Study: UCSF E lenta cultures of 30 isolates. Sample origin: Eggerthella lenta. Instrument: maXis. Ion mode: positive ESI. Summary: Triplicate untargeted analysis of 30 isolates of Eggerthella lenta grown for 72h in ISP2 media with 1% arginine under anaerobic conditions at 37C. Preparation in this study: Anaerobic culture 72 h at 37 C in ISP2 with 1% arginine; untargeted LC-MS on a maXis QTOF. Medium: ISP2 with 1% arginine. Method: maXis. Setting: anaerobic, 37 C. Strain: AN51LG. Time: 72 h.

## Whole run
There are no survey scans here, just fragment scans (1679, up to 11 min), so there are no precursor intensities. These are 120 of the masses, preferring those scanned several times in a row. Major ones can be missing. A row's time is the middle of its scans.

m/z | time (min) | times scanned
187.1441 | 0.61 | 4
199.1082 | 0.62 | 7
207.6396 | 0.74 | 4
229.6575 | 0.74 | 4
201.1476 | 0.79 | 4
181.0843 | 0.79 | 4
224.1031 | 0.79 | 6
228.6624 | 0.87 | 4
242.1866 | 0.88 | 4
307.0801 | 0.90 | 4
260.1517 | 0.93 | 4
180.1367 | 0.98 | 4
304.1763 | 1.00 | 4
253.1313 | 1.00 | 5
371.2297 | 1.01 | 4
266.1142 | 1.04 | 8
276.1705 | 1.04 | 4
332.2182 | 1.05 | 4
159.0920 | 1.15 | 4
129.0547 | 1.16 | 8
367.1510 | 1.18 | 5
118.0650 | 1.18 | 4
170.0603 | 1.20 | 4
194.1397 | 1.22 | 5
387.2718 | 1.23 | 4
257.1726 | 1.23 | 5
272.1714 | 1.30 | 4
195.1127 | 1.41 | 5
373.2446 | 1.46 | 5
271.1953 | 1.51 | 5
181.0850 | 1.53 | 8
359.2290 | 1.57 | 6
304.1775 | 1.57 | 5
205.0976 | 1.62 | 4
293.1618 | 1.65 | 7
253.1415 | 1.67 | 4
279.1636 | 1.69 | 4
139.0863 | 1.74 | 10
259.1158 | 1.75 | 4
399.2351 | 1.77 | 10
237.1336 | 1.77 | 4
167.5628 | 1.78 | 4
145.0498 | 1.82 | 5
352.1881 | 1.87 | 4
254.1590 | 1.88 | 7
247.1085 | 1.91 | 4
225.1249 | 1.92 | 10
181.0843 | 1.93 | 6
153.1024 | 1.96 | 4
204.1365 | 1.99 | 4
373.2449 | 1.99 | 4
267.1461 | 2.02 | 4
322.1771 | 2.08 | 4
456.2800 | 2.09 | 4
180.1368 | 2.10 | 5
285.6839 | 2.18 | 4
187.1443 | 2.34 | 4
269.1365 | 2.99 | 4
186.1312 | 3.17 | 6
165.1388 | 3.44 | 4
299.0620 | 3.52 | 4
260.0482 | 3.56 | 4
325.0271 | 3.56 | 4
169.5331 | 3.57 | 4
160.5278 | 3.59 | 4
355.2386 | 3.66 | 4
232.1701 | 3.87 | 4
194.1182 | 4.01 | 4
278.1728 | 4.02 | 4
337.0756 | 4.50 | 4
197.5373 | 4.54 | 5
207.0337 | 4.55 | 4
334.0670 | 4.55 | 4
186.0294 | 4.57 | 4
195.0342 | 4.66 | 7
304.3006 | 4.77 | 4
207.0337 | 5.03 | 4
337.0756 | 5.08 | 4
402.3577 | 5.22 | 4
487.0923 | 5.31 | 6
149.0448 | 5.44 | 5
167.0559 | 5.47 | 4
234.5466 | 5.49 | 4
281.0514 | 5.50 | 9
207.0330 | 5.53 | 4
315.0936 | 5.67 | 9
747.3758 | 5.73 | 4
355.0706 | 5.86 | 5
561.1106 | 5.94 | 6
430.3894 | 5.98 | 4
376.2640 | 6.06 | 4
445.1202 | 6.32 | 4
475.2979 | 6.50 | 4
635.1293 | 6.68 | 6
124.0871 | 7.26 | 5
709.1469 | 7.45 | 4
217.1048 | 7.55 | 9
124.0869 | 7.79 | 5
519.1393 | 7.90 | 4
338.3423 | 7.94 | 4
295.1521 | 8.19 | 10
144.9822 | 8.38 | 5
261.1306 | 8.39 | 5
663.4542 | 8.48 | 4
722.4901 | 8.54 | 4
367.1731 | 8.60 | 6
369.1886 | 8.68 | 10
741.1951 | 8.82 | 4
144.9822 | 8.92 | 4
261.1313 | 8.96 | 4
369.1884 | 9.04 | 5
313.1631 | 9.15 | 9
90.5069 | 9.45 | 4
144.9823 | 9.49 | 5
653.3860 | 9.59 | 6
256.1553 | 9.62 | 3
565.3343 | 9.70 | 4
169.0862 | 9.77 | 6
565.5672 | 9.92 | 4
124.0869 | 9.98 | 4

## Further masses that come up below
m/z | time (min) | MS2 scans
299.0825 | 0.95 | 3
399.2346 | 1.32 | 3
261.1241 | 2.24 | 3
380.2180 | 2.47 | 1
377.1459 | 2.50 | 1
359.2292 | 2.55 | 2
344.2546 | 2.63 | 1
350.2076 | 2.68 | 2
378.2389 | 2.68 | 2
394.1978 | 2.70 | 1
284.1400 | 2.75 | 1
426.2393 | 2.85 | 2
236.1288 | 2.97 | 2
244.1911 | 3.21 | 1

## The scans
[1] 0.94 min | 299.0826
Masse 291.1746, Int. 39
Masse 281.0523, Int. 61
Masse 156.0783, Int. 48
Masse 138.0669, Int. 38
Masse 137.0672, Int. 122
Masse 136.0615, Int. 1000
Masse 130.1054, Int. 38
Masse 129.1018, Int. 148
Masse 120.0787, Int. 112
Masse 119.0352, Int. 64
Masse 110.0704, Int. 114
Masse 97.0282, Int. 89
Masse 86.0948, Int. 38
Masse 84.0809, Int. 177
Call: [M+H]+ of C11H14N4O4S; a weak lead is 5'-Methylthioinosine, CSCC1OC(n2cnc3c(=O)[nH]cnc32)C(O)C1O or something close to it. This spectrum alone may not be enough to confirm it.
Fragment ions: 84.0809: C5H10N+; 97.0282: C5H5O2+; 119.0352: C5H3N4+; 136.0615: C4H10NO4+
Possible structures for C11H14N4O4S [M+H]+ (probability): 0.43 5'-Methylthioinosine, CSCC1OC(n2cnc3c(=O)[nH]cnc32)C(O)C1O; 0.04 CSC1OC(Cn2cnc3c(=O)[nH]cnc32)C(O)C1O; 0.53 none of these

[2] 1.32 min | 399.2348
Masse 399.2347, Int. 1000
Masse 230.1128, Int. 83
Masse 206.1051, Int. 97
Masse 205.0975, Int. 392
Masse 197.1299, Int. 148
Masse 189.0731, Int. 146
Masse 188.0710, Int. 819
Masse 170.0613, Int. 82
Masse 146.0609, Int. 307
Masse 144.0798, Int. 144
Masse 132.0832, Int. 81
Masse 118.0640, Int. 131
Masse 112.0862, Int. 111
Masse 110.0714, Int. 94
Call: [M+H]+ of C17H30N6O5; a weak lead is Pyroglutamylisoleucylarginine, CCC(C)C(NC(=O)C1CCC(=O)N1)C(=O)NC(CCCN=C(N)N)C(=O)O or something close to it.
Fragment ions: 110.0714: C5H8N3+; 112.0862: C5H10N3+; 146.0609: C9H8NO+; 170.0613: C11H8NO+; 188.0710: C11H10NO2+; 197.1299: C10H17N2O2+; 205.0975: C11H13N2O2+; 399.2347: precursor

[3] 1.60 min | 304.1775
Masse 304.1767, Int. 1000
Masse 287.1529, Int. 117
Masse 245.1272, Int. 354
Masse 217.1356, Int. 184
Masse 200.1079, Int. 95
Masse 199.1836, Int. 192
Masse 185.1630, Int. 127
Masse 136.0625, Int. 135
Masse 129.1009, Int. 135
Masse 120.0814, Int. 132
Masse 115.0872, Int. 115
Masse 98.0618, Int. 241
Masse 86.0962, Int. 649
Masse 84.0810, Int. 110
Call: Likely N=C(N)NCCCC1NC(=O)C(Cc2ccccc2)NC1=O or a close isomer (C15H21N5O2, [M+H]+). Likely class: Carboxylic acids and derivatives. A better scan would help confirm this.
Fragment ions: 84.0810: C5H10N+; 86.0962: C5H12N+; 115.0872: C5H11N2O+; 120.0814: C8H10N+; 136.0625: C5H6N5+; 200.1079: C13H14NO+; 245.1272: C12H15N5O+•; 304.1767: precursor

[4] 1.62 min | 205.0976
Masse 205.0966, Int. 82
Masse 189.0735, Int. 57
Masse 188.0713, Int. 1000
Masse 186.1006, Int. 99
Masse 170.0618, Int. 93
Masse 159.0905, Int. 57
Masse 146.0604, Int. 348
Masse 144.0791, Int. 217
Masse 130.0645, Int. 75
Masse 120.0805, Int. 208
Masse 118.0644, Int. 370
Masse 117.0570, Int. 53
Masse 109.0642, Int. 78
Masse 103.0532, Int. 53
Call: Formula C11H12N2O2, ion [M+H]+. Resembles Tryptophan (NC(Cc1c[nH]c2ccccc12)C(=O)O) but not peak for peak; possibly an isomer. Class: Organoheterocyclic compounds > Indoles and derivatives.
Fragment ions: 118.0644: C8H8N+; 130.0645: C9H8N+; 146.0604: C9H8NO+; 188.0713: C11H10NO2+; 205.0966: precursor

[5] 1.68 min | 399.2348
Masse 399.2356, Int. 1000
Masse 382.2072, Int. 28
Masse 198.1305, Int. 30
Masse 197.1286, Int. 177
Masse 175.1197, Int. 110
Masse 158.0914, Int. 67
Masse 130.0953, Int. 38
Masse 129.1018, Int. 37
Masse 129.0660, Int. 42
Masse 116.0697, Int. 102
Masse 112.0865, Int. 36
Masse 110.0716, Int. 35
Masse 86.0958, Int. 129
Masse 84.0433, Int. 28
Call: Ion C17H31N6O5+, likely [M+H]+ of C17H30N6O5; structure open. Likely class: Polypeptides.
Fragment ions: 86.0958: C5H12N+; 110.0716: C5H8N3+; 112.0865: C5H10N3+; 129.0660: C5H9N2O2+; 129.1018: C6H13N2O+; 175.1197: C6H15N4O2+; 197.1286: C10H17N2O2+; 382.2072: C17H28N5O5+; 399.2356: precursor
Possible structures for C17H30N6O5 [M+H]+ (probability): 0.13 CC(C)CC(NC(=O)C1CCC(=O)N1)C(=O)NC(CCCN=C(N)N)C(=O)O; 0.08 Pyroglutamylisoleucylarginine, CCC(C)C(NC(=O)C1CCC(=O)N1)C(=O)NC(CCCN=C(N)N)C(=O)O; 0.79 none of these

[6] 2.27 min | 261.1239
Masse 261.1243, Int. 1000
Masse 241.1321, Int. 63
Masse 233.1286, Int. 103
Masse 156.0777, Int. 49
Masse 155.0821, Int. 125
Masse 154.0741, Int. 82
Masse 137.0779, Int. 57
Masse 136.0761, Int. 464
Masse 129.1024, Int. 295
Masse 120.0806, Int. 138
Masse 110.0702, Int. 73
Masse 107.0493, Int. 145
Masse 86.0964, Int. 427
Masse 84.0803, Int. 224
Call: [M+H]+ of C14H16N2O3; a weak lead is cyclo(tyrosyl-prolyl), O=C1NC(Cc2ccc(O)cc2)C(=O)N2CCCC12 or something close to it. Likely class: Carboxylic acids and derivatives.
Fragment ions: 84.0803: C5H10N+; 86.0964: C5H12N+; 107.0493: C7H7O+; 120.0806: C8H10N+; 129.1024: C6H13N2O+; 136.0761: C8H10NO+; 154.0741: C7H10N2O2+•; 155.0821: C7H11N2O2+; 233.1286: C13H17N2O2+; 261.1243: precursor

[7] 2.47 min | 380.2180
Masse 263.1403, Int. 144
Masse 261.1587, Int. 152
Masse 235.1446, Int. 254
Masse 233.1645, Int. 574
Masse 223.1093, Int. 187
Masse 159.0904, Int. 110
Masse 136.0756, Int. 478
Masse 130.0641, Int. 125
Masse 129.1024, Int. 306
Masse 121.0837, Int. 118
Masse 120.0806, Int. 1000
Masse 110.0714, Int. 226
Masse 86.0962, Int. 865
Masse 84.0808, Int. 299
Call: [M+H]+ of C19H29N3O5; a weak lead is Leu-Phe-Thr, CC(C)CC(N)C(=O)NC(Cc1ccccc1)C(=O)NC(C(=O)O)C(C)O or something close to it.
Fragment ions: 84.0808: C5H10N+; 86.0962: C5H12N+; 110.0714: C5H8N3+; 120.0806: C8H10N+; 129.1024: C6H13N2O+; 136.0756: C8H10NO+; 223.1093: C11H15N2O3+; 233.1645: C14H21N2O+; 235.1446: C13H19N2O2+; 261.1587: C15H21N2O2+; 263.1403: C14H19N2O3+
Possible structures for C19H29N3O5 [M+H]+ (probability): 0.10 Leu-Phe-Thr, CC(C)CC(N)C(=O)NC(Cc1ccccc1)C(=O)NC(C(=O)O)C(C)O; 0.90 none of these

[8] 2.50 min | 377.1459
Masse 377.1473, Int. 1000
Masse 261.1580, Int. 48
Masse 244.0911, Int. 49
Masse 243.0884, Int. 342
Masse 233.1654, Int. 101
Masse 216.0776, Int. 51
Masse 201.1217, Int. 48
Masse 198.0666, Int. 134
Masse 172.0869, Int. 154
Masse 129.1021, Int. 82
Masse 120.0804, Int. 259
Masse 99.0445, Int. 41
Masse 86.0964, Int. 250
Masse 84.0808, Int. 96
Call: Tentatively Riboflavin, Cc1cc2nc3c(=O)[nH]c(=O)nc-3n(CC(O)C(O)C(O)CO)c2cc1C (C17H20N4O6, [M+H]+). Likely class: Pteridines and derivatives.
Fragment ions: 84.0808: C5H10N+; 86.0964: C5H12N+; 99.0445: C5H7O2+; 120.0804: C8H10N+; 129.1021: C6H13N2O+; 172.0869: C10H10N3+; 198.0666: C11H8N3O+; 216.0776: C11H10N3O2+; 233.1654: C14H21N2O+; 243.0884: C12H11N4O2+; 377.1473: precursor
Possible structures for C17H20N4O6 [M+H]+ (probability): 0.59 Riboflavin, Cc1cc2nc3c(=O)[nH]c(=O)nc-3n(CC(O)C(O)C(O)CO)c2cc1C; 0.09 Cc1cc2nc3[nH]c(=O)n(CC(O)C(O)C(O)CO)c(=O)c3nc2cc1C; 0.08 Cc1cc2nc(-c3nnco3)c(=O)n(CC(O)C(O)C(O)CO)c2cc1C; 0.06 Cc1cccc2c1nc1c(=O)n(C)c(=O)nc-1n2CC(O)C(O)C(O)CO; 0.18 none of these

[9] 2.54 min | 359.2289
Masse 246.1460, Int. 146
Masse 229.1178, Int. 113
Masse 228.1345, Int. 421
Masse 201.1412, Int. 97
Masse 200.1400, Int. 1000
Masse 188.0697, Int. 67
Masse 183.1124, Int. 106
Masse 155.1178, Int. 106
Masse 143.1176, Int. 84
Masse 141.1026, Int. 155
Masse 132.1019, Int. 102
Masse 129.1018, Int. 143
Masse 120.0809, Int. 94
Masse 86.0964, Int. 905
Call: [M+H]+ of C16H30N4O5; a weak lead is Leu-Asn-Ile, CCC(C)C(NC(=O)C(CC(N)=O)NC(=O)C(N)CC(C)C)C(=O)O or something close to it.
Fragment ions: 86.0964: C5H12N+; 120.0809: C8H10N+; 129.1018: C6H13N2O+; 132.1019: C6H14NO2+; 141.1026: C7H13N2O+; 143.1176: C7H15N2O+; 155.1178: C8H15N2O+; 183.1124: C9H15N2O2+; 200.1400: C9H18N3O2+; 228.1345: C10H18N3O3+; 229.1178: C10H17N2O4+; 246.1460: C10H20N3O4+

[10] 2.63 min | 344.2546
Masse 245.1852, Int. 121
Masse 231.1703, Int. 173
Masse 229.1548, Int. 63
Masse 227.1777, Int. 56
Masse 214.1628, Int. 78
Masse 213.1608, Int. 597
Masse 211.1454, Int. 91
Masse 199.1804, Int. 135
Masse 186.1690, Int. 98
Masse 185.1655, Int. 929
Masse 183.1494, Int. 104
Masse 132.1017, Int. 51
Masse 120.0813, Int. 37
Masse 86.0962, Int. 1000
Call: [M+H]+ of C17H33N3O4; a weak lead is Val-Leu-Ile, CCC(C)C(NC(=O)C(CC(C)C)NC(=O)C(N)C(C)C)C(=O)O or something close to it. Likely class: Polypeptides.
Fragment ions: 86.0962: C5H12N+; 132.1017: C6H14NO2+; 183.1494: C10H19N2O+; 185.1655: C10H21N2O+; 199.1804: C11H23N2O+; 211.1454: C11H19N2O2+; 213.1608: C11H21N2O2+; 229.1548: C11H21N2O3+; 231.1703: C11H23N2O3+; 245.1852: C12H25N2O3+

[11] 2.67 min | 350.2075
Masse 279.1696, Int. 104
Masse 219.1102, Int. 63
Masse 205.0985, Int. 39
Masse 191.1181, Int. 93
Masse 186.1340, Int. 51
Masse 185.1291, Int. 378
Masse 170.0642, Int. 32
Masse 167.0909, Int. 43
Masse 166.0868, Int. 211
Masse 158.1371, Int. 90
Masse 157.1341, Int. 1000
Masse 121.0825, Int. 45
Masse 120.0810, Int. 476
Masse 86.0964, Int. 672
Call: [M+H]+ of C18H27N3O4; a weak lead is Ala-Leu-Phe, CC(C)CC(NC(=O)C(C)N)C(=O)NC(Cc1ccccc1)C(=O)O or something close to it. Likely class: Polypeptides.
Fragment ions: 86.0964: C5H12N+; 120.0810: C8H10N+; 157.1341: C8H17N2O+; 166.0868: C9H12NO2+; 185.1291: C9H17N2O2+; 191.1181: C11H15N2O+; 279.1696: C15H23N2O3+
Possible structures for C18H27N3O4 [M+H]+ (probability): 0.40 Ala-Leu-Phe, CC(C)CC(NC(=O)C(C)N)C(=O)NC(Cc1ccccc1)C(=O)O; 0.04 Ala-Ile-Phe, CCC(C)C(NC(=O)C(C)N)C(=O)NC(Cc1ccccc1)C(=O)O; 0.03 Ala-Phe-Leu, CC(C)CC(NC(=O)C(Cc1ccccc1)NC(=O)C(C)N)C(=O)O; 0.53 none of these

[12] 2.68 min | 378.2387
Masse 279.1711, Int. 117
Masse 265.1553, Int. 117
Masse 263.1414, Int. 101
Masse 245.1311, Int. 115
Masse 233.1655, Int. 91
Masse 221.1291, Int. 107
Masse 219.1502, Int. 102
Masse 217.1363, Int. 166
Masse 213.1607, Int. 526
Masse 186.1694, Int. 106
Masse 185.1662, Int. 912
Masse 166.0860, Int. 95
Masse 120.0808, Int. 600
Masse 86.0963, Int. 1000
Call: [M+H]+ of C20H31N3O4; a weak lead is Val-Leu-Phe, CC(C)CC(NC(=O)C(N)C(C)C)C(=O)NC(Cc1ccccc1)C(=O)O or something close to it.
Fragment ions: 86.0963: C5H12N+; 120.0808: C8H10N+; 166.0860: C9H12NO2+; 185.1662: C10H21N2O+; 213.1607: C11H21N2O2+; 219.1502: C13H19N2O+; 221.1291: C12H17N2O2+; 233.1655: C14H21N2O+; 263.1414: C17H17N3+•; 265.1553: C14H21N2O3+; 279.1711: C15H23N2O3+

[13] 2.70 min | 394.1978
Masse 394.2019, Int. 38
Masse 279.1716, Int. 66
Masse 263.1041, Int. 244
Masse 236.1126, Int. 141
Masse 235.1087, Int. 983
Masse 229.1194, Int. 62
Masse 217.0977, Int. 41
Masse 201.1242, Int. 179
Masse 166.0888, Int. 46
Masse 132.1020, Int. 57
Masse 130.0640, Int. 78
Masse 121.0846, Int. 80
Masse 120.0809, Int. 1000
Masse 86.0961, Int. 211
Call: [M+H]+ of C19H27N3O6; a weak lead is Leu-Phe-Asp, CC(C)CC(N)C(=O)NC(Cc1ccccc1)C(=O)NC(CC(=O)O)C(=O)O or something close to it.
Fragment ions: 86.0961: C5H12N+; 120.0809: C8H10N+; 132.1020: C6H14NO2+; 201.1242: C9H17N2O3+; 217.0977: C12H13N2O2+; 229.1194: C10H17N2O4+; 235.1087: C12H15N2O3+; 263.1041: C13H15N2O4+; 279.1716: C15H23N2O3+; 394.2019: precursor

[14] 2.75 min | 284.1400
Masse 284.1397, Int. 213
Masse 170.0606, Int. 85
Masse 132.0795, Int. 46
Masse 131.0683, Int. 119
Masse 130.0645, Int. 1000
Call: Neutral formula C16H17N3O2 ([M+H]+); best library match cyclo(L-Trp-L-Pro), SMILES O=C1NC(Cc2c[nH]c3ccccc23)C(=O)N2CCCC12. Belongs to Organic acids and derivatives > Carboxylic acids and derivatives.
Fragment ions: 130.0645: C9H8N+ indolylmethyl (quinolinium); 170.0606: C11H8NO+; 284.1397: precursor

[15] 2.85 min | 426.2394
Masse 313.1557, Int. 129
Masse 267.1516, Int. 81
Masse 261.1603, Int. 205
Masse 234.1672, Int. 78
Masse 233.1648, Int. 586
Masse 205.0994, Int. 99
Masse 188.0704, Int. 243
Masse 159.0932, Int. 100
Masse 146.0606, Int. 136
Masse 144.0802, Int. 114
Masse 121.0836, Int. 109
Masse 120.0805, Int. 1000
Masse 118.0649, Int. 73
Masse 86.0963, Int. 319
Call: [M+H]+ of C24H31N3O4; a weak lead is Leu-Phe-Phe, CC(C)CC(N)C(=O)NC(Cc1ccccc1)C(=O)NC(Cc1ccccc1)C(=O)O or something close to it. Likely class: Polypeptides.
Fragment ions: 86.0963: C5H12N+; 118.0649: C8H8N+; 120.0805: C8H10N+; 144.0802: C10H10N+; 146.0606: C9H8NO+; 188.0704: C11H10NO2+; 233.1648: C14H21N2O+; 261.1603: C15H21N2O2+; 313.1557: C18H21N2O3+
Possible structures for C24H31N3O4 [M+H]+ (probability): 0.16 Leu-Phe-Phe, CC(C)CC(N)C(=O)NC(Cc1ccccc1)C(=O)NC(Cc1ccccc1)C(=O)O; 0.06 Phe-Leu-Phe, CC(C)CC(NC(=O)C(N)Cc1ccccc1)C(=O)NC(Cc1ccccc1)C(=O)O; 0.03 Ile-Phe-Phe, CCC(C)C(N)C(=O)NC(Cc1ccccc1)C(=O)NC(Cc1ccccc1)C(=O)O; 0.75 none of these

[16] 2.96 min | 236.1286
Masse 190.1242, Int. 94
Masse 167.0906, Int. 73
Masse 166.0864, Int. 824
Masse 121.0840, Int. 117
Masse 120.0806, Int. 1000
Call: C13H17NO3, seen as [M+H]+. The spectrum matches Phe-C4:0, CCCC(=O)NC(Cc1ccccc1)C(=O)O (MSI level 2).
Fragment ions: 120.0806: C8H10N+ phenylalanine immonium; 166.0864: C9H12NO2+ from *NC(Cc1ccccc1)C(=O)O; 190.1242: C12H16NO+

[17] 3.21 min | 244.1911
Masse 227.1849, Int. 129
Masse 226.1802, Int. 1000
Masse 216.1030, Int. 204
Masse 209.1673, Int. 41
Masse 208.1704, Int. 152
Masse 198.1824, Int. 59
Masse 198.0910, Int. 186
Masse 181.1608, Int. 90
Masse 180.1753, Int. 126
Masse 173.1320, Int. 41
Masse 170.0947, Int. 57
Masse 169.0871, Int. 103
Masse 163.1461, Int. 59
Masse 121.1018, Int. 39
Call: [M+H]+ of C13H25NO3; a weak lead is N-Undecanoylglycine, CCCCCCCCCCC(=O)NCC(=O)O or something close to it.
Fragment ions: 173.1320: C13H17+; 180.1753: C12H22N+; 208.1704: C13H22NO+; 226.1802: C13H24NO2+

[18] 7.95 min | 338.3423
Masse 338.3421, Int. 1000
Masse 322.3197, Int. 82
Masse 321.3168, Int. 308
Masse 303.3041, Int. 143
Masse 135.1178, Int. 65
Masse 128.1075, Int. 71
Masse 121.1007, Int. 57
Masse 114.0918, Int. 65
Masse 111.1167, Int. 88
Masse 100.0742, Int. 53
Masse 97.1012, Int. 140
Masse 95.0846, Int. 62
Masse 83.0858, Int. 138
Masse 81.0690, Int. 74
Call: C22H43NO, seen as [M+H]+: FA 22:1 amide. The chain is known only by its carbons and double bonds. Belongs to fatty acid amide.
Fragment ions: 81.0690: C6H9+; 83.0858: C6H11+; 97.1012: C7H13+; 111.1167: C8H15+; 114.0918: C6H12NO+; 121.1007: C9H13+; 128.1075: C7H14NO+; 135.1178: C10H15+; 303.3041: C22H39+; 321.3168: C22H41O+; 338.3421: precursor

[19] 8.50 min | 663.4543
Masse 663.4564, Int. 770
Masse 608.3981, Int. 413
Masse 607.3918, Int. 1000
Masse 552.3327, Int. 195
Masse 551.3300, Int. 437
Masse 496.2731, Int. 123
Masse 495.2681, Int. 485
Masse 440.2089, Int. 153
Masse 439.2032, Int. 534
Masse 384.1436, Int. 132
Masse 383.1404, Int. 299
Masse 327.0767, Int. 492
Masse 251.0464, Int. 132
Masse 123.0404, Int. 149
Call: C42H63O4P, [M+H]+: Tris(2,4-di-tert-butylphenyl)phosphate or an isomer (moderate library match). CC(C)(C)c1ccc(OP(=O)(Oc2ccc(C(C)(C)C)cc2C(C)(C)C)Oc2ccc(C(C)(C)C)cc2C(C)(C)C)c(C(C)(C)C)c1. Compound class: Organic acids and derivatives / Organic phosphoric acids and derivatives.
Fragment ions: 327.0767: C18H16O4P+; 383.1404: C22H24O4P+; 439.2032: C26H32O4P+; 495.2681: C30H40O4P+; 551.3300: C34H48O4P+; 607.3918: C38H56O4P+; 663.4564: precursor

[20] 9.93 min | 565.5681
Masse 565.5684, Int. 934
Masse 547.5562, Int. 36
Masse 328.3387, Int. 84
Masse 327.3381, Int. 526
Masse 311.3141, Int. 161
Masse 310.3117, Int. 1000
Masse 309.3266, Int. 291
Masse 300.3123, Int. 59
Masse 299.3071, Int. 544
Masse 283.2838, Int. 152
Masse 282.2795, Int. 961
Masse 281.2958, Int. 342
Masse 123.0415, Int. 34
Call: Likely N-[2-(hexadecanoylamino)ethyl]octadecanamide, CCCCCCCCCCCCCCCCCC(=O)NCCNC(=O)CCCCCCCCCCCCCCC or a close isomer (C36H72N2O2, [M+H]+). Likely class: Fatty Acyls.
Fragment ions: 281.2958: C18H37N2+; 282.2795: C18H36NO+; 299.3071: C18H39N2O+; 309.3266: C20H41N2+; 310.3117: C20H40NO+; 327.3381: C20H43N2O+; 565.5684: precursor

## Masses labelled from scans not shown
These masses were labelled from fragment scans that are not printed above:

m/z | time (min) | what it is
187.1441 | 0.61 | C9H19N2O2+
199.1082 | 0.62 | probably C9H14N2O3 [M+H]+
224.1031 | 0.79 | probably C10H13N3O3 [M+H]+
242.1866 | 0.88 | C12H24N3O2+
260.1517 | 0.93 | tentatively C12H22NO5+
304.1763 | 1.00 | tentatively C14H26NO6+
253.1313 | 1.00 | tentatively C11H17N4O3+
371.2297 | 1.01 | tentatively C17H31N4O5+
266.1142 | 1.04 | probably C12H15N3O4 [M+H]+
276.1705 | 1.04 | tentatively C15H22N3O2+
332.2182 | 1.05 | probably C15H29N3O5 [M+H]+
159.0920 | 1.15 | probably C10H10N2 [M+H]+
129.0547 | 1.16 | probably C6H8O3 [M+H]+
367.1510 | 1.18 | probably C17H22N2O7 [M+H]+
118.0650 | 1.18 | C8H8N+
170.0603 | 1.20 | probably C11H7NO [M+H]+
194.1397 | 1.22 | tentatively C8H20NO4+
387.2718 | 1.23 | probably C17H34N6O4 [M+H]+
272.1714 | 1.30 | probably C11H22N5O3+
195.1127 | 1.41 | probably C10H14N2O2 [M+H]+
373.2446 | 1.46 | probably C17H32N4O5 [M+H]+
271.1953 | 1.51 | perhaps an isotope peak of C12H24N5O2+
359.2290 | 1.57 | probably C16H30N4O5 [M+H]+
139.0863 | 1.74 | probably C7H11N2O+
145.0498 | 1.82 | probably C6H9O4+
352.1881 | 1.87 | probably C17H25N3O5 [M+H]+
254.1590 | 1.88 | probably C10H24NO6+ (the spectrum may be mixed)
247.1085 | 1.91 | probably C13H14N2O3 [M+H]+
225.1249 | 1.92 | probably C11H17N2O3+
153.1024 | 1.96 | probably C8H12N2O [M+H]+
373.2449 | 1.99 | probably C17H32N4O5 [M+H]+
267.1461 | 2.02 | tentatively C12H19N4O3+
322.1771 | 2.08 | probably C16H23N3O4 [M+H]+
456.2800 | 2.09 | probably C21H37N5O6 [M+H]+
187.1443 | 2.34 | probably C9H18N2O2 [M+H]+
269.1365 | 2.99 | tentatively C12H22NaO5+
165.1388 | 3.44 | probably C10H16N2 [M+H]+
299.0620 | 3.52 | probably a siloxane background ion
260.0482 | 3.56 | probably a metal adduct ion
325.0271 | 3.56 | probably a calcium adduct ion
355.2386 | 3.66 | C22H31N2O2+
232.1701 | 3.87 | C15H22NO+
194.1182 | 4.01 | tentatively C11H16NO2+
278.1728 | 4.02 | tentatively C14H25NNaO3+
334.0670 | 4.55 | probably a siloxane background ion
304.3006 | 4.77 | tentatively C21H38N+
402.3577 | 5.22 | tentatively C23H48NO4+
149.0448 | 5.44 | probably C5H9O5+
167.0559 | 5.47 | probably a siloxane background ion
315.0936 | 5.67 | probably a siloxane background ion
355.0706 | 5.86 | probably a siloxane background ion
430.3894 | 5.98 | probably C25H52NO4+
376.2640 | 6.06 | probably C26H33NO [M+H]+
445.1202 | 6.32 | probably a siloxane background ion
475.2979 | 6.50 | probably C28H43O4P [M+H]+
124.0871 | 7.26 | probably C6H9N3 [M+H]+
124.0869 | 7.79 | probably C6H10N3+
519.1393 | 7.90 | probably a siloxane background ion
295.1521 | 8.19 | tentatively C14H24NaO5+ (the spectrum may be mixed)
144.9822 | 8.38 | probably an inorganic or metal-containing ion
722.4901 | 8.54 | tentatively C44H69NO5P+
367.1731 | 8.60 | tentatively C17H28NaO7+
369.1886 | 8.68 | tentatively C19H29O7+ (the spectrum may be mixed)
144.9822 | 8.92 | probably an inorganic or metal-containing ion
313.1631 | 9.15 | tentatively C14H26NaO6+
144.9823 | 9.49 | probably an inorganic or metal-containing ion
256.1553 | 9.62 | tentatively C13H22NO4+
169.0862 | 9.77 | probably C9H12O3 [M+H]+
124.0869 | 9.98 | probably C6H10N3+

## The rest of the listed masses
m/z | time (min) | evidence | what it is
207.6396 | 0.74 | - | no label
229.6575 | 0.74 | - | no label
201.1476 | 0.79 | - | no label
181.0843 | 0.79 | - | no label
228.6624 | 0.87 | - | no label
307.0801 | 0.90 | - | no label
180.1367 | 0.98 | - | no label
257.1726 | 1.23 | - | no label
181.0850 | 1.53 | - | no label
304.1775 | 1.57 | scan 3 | likely N=C(N)NCCCC1NC(=O)C(Cc2ccccc2)NC1=O or an isomer, C15H21N5O2 [M+H]+
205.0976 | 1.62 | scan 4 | tentatively Tryptophan or an isomer, C11H12N2O2 [M+H]+
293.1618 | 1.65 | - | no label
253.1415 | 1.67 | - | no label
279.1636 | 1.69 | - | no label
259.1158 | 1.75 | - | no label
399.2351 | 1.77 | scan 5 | probably C17H30N6O5 [M+H]+
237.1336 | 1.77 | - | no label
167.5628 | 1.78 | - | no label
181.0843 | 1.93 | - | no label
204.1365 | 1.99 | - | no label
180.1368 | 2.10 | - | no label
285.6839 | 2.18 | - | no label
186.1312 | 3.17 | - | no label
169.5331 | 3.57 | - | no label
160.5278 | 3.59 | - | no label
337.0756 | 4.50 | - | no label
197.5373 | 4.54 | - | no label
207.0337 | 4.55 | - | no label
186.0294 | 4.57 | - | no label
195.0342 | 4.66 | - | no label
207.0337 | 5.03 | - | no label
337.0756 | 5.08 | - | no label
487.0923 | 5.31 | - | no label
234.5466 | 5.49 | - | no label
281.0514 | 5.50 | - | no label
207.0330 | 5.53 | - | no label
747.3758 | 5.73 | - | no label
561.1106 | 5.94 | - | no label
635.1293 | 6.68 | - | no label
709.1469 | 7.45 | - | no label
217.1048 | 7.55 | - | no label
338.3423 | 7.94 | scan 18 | putatively FA 22:1 amide, C22H43NO [M+H]+, usually a lab contaminant
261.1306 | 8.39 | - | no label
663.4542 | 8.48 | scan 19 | tentatively Tris(2,4-di-tert-butylphenyl)phosphate or an isomer, C42H63O4P [M+H]+, usually a lab contaminant
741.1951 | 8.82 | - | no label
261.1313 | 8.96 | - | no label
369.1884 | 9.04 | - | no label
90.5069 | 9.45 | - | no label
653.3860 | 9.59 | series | likely a PEG-type polymer or detergent, in a series with steps of C2H4O
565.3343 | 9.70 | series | likely a PEG-type polymer or detergent, in a series with steps of C2H4O
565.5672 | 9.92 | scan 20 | likely N-[2-(hexadecanoylamino)ethyl]octadecanamide or an isomer, C36H72N2O2 [M+H]+, usually a lab contaminant
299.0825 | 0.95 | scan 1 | tentatively 5'-Methylthioinosine or an isomer, C11H14N4O4S [M+H]+
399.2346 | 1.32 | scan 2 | tentatively Pyroglutamylisoleucylarginine or an isomer, C17H30N6O5 [M+H]+
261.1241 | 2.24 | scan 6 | tentatively cyclo(tyrosyl-prolyl) or an isomer, C14H16N2O3 [M+H]+
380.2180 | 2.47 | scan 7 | tentatively Leu-Phe-Thr or an isomer, C19H29N3O5 [M+H]+
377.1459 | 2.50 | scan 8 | tentatively Riboflavin, C17H20N4O6 [M+H]+
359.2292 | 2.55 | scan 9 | tentatively Leu-Asn-Ile or an isomer, C16H30N4O5 [M+H]+
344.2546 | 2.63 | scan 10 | tentatively Val-Leu-Ile or an isomer, C17H33N3O4 [M+H]+
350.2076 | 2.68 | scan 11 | tentatively Ala-Leu-Phe or an isomer, C18H27N3O4 [M+H]+
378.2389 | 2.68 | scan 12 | tentatively Val-Leu-Phe or an isomer, C20H31N3O4 [M+H]+
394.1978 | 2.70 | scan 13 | tentatively Leu-Phe-Asp or an isomer, C19H27N3O6 [M+H]+
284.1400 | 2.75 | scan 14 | putatively cyclo(L-Trp-L-Pro), C16H17N3O2 [M+H]+
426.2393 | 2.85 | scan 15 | tentatively Leu-Phe-Phe or an isomer, C24H31N3O4 [M+H]+
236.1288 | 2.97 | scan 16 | putatively Phe-C4:0, C13H17NO3 [M+H]+
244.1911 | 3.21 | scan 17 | tentatively N-Undecanoylglycine or an isomer, C13H25NO3 [M+H]+

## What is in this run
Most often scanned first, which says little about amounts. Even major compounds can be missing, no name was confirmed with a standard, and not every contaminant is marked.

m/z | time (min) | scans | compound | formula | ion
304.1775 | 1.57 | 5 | likely N=C(N)NCCCC1NC(=O)C(Cc2ccccc2)NC1=O or an isomer | C15H21N5O2 | [M+H]+
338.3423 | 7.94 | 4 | putatively FA 22:1 amide, usually a lab contaminant | C22H43NO | [M+H]+
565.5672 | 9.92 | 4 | likely N-[2-(hexadecanoylamino)ethyl]octadecanamide or an isomer, usually a lab contaminant | C36H72N2O2 | [M+H]+
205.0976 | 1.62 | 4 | tentatively Tryptophan or an isomer | C11H12N2O2 | [M+H]+
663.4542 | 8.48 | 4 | tentatively Tris(2,4-di-tert-butylphenyl)phosphate or an isomer, usually a lab contaminant | C42H63O4P | [M+H]+
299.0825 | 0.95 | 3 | tentatively 5'-Methylthioinosine or an isomer | C11H14N4O4S | [M+H]+
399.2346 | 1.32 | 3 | tentatively Pyroglutamylisoleucylarginine or an isomer | C17H30N6O5 | [M+H]+
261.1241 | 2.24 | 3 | tentatively cyclo(tyrosyl-prolyl) or an isomer | C14H16N2O3 | [M+H]+
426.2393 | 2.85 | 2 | tentatively Leu-Phe-Phe or an isomer | C24H31N3O4 | [M+H]+
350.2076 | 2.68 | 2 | tentatively Ala-Leu-Phe or an isomer | C18H27N3O4 | [M+H]+
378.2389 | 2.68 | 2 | tentatively Val-Leu-Phe or an isomer | C20H31N3O4 | [M+H]+
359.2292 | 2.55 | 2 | tentatively Leu-Asn-Ile or an isomer | C16H30N4O5 | [M+H]+
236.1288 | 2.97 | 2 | putatively Phe-C4:0 | C13H17NO3 | [M+H]+
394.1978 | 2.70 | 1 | tentatively Leu-Phe-Asp or an isomer | C19H27N3O6 | [M+H]+
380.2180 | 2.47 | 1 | tentatively Leu-Phe-Thr or an isomer | C19H29N3O5 | [M+H]+
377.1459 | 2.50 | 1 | tentatively Riboflavin | C17H20N4O6 | [M+H]+
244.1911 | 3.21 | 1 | tentatively N-Undecanoylglycine or an isomer | C13H25NO3 | [M+H]+
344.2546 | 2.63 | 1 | tentatively Val-Leu-Ile or an isomer | C17H33N3O4 | [M+H]+
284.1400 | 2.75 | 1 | putatively cyclo(L-Trp-L-Pro) | C16H17N3O2 | [M+H]+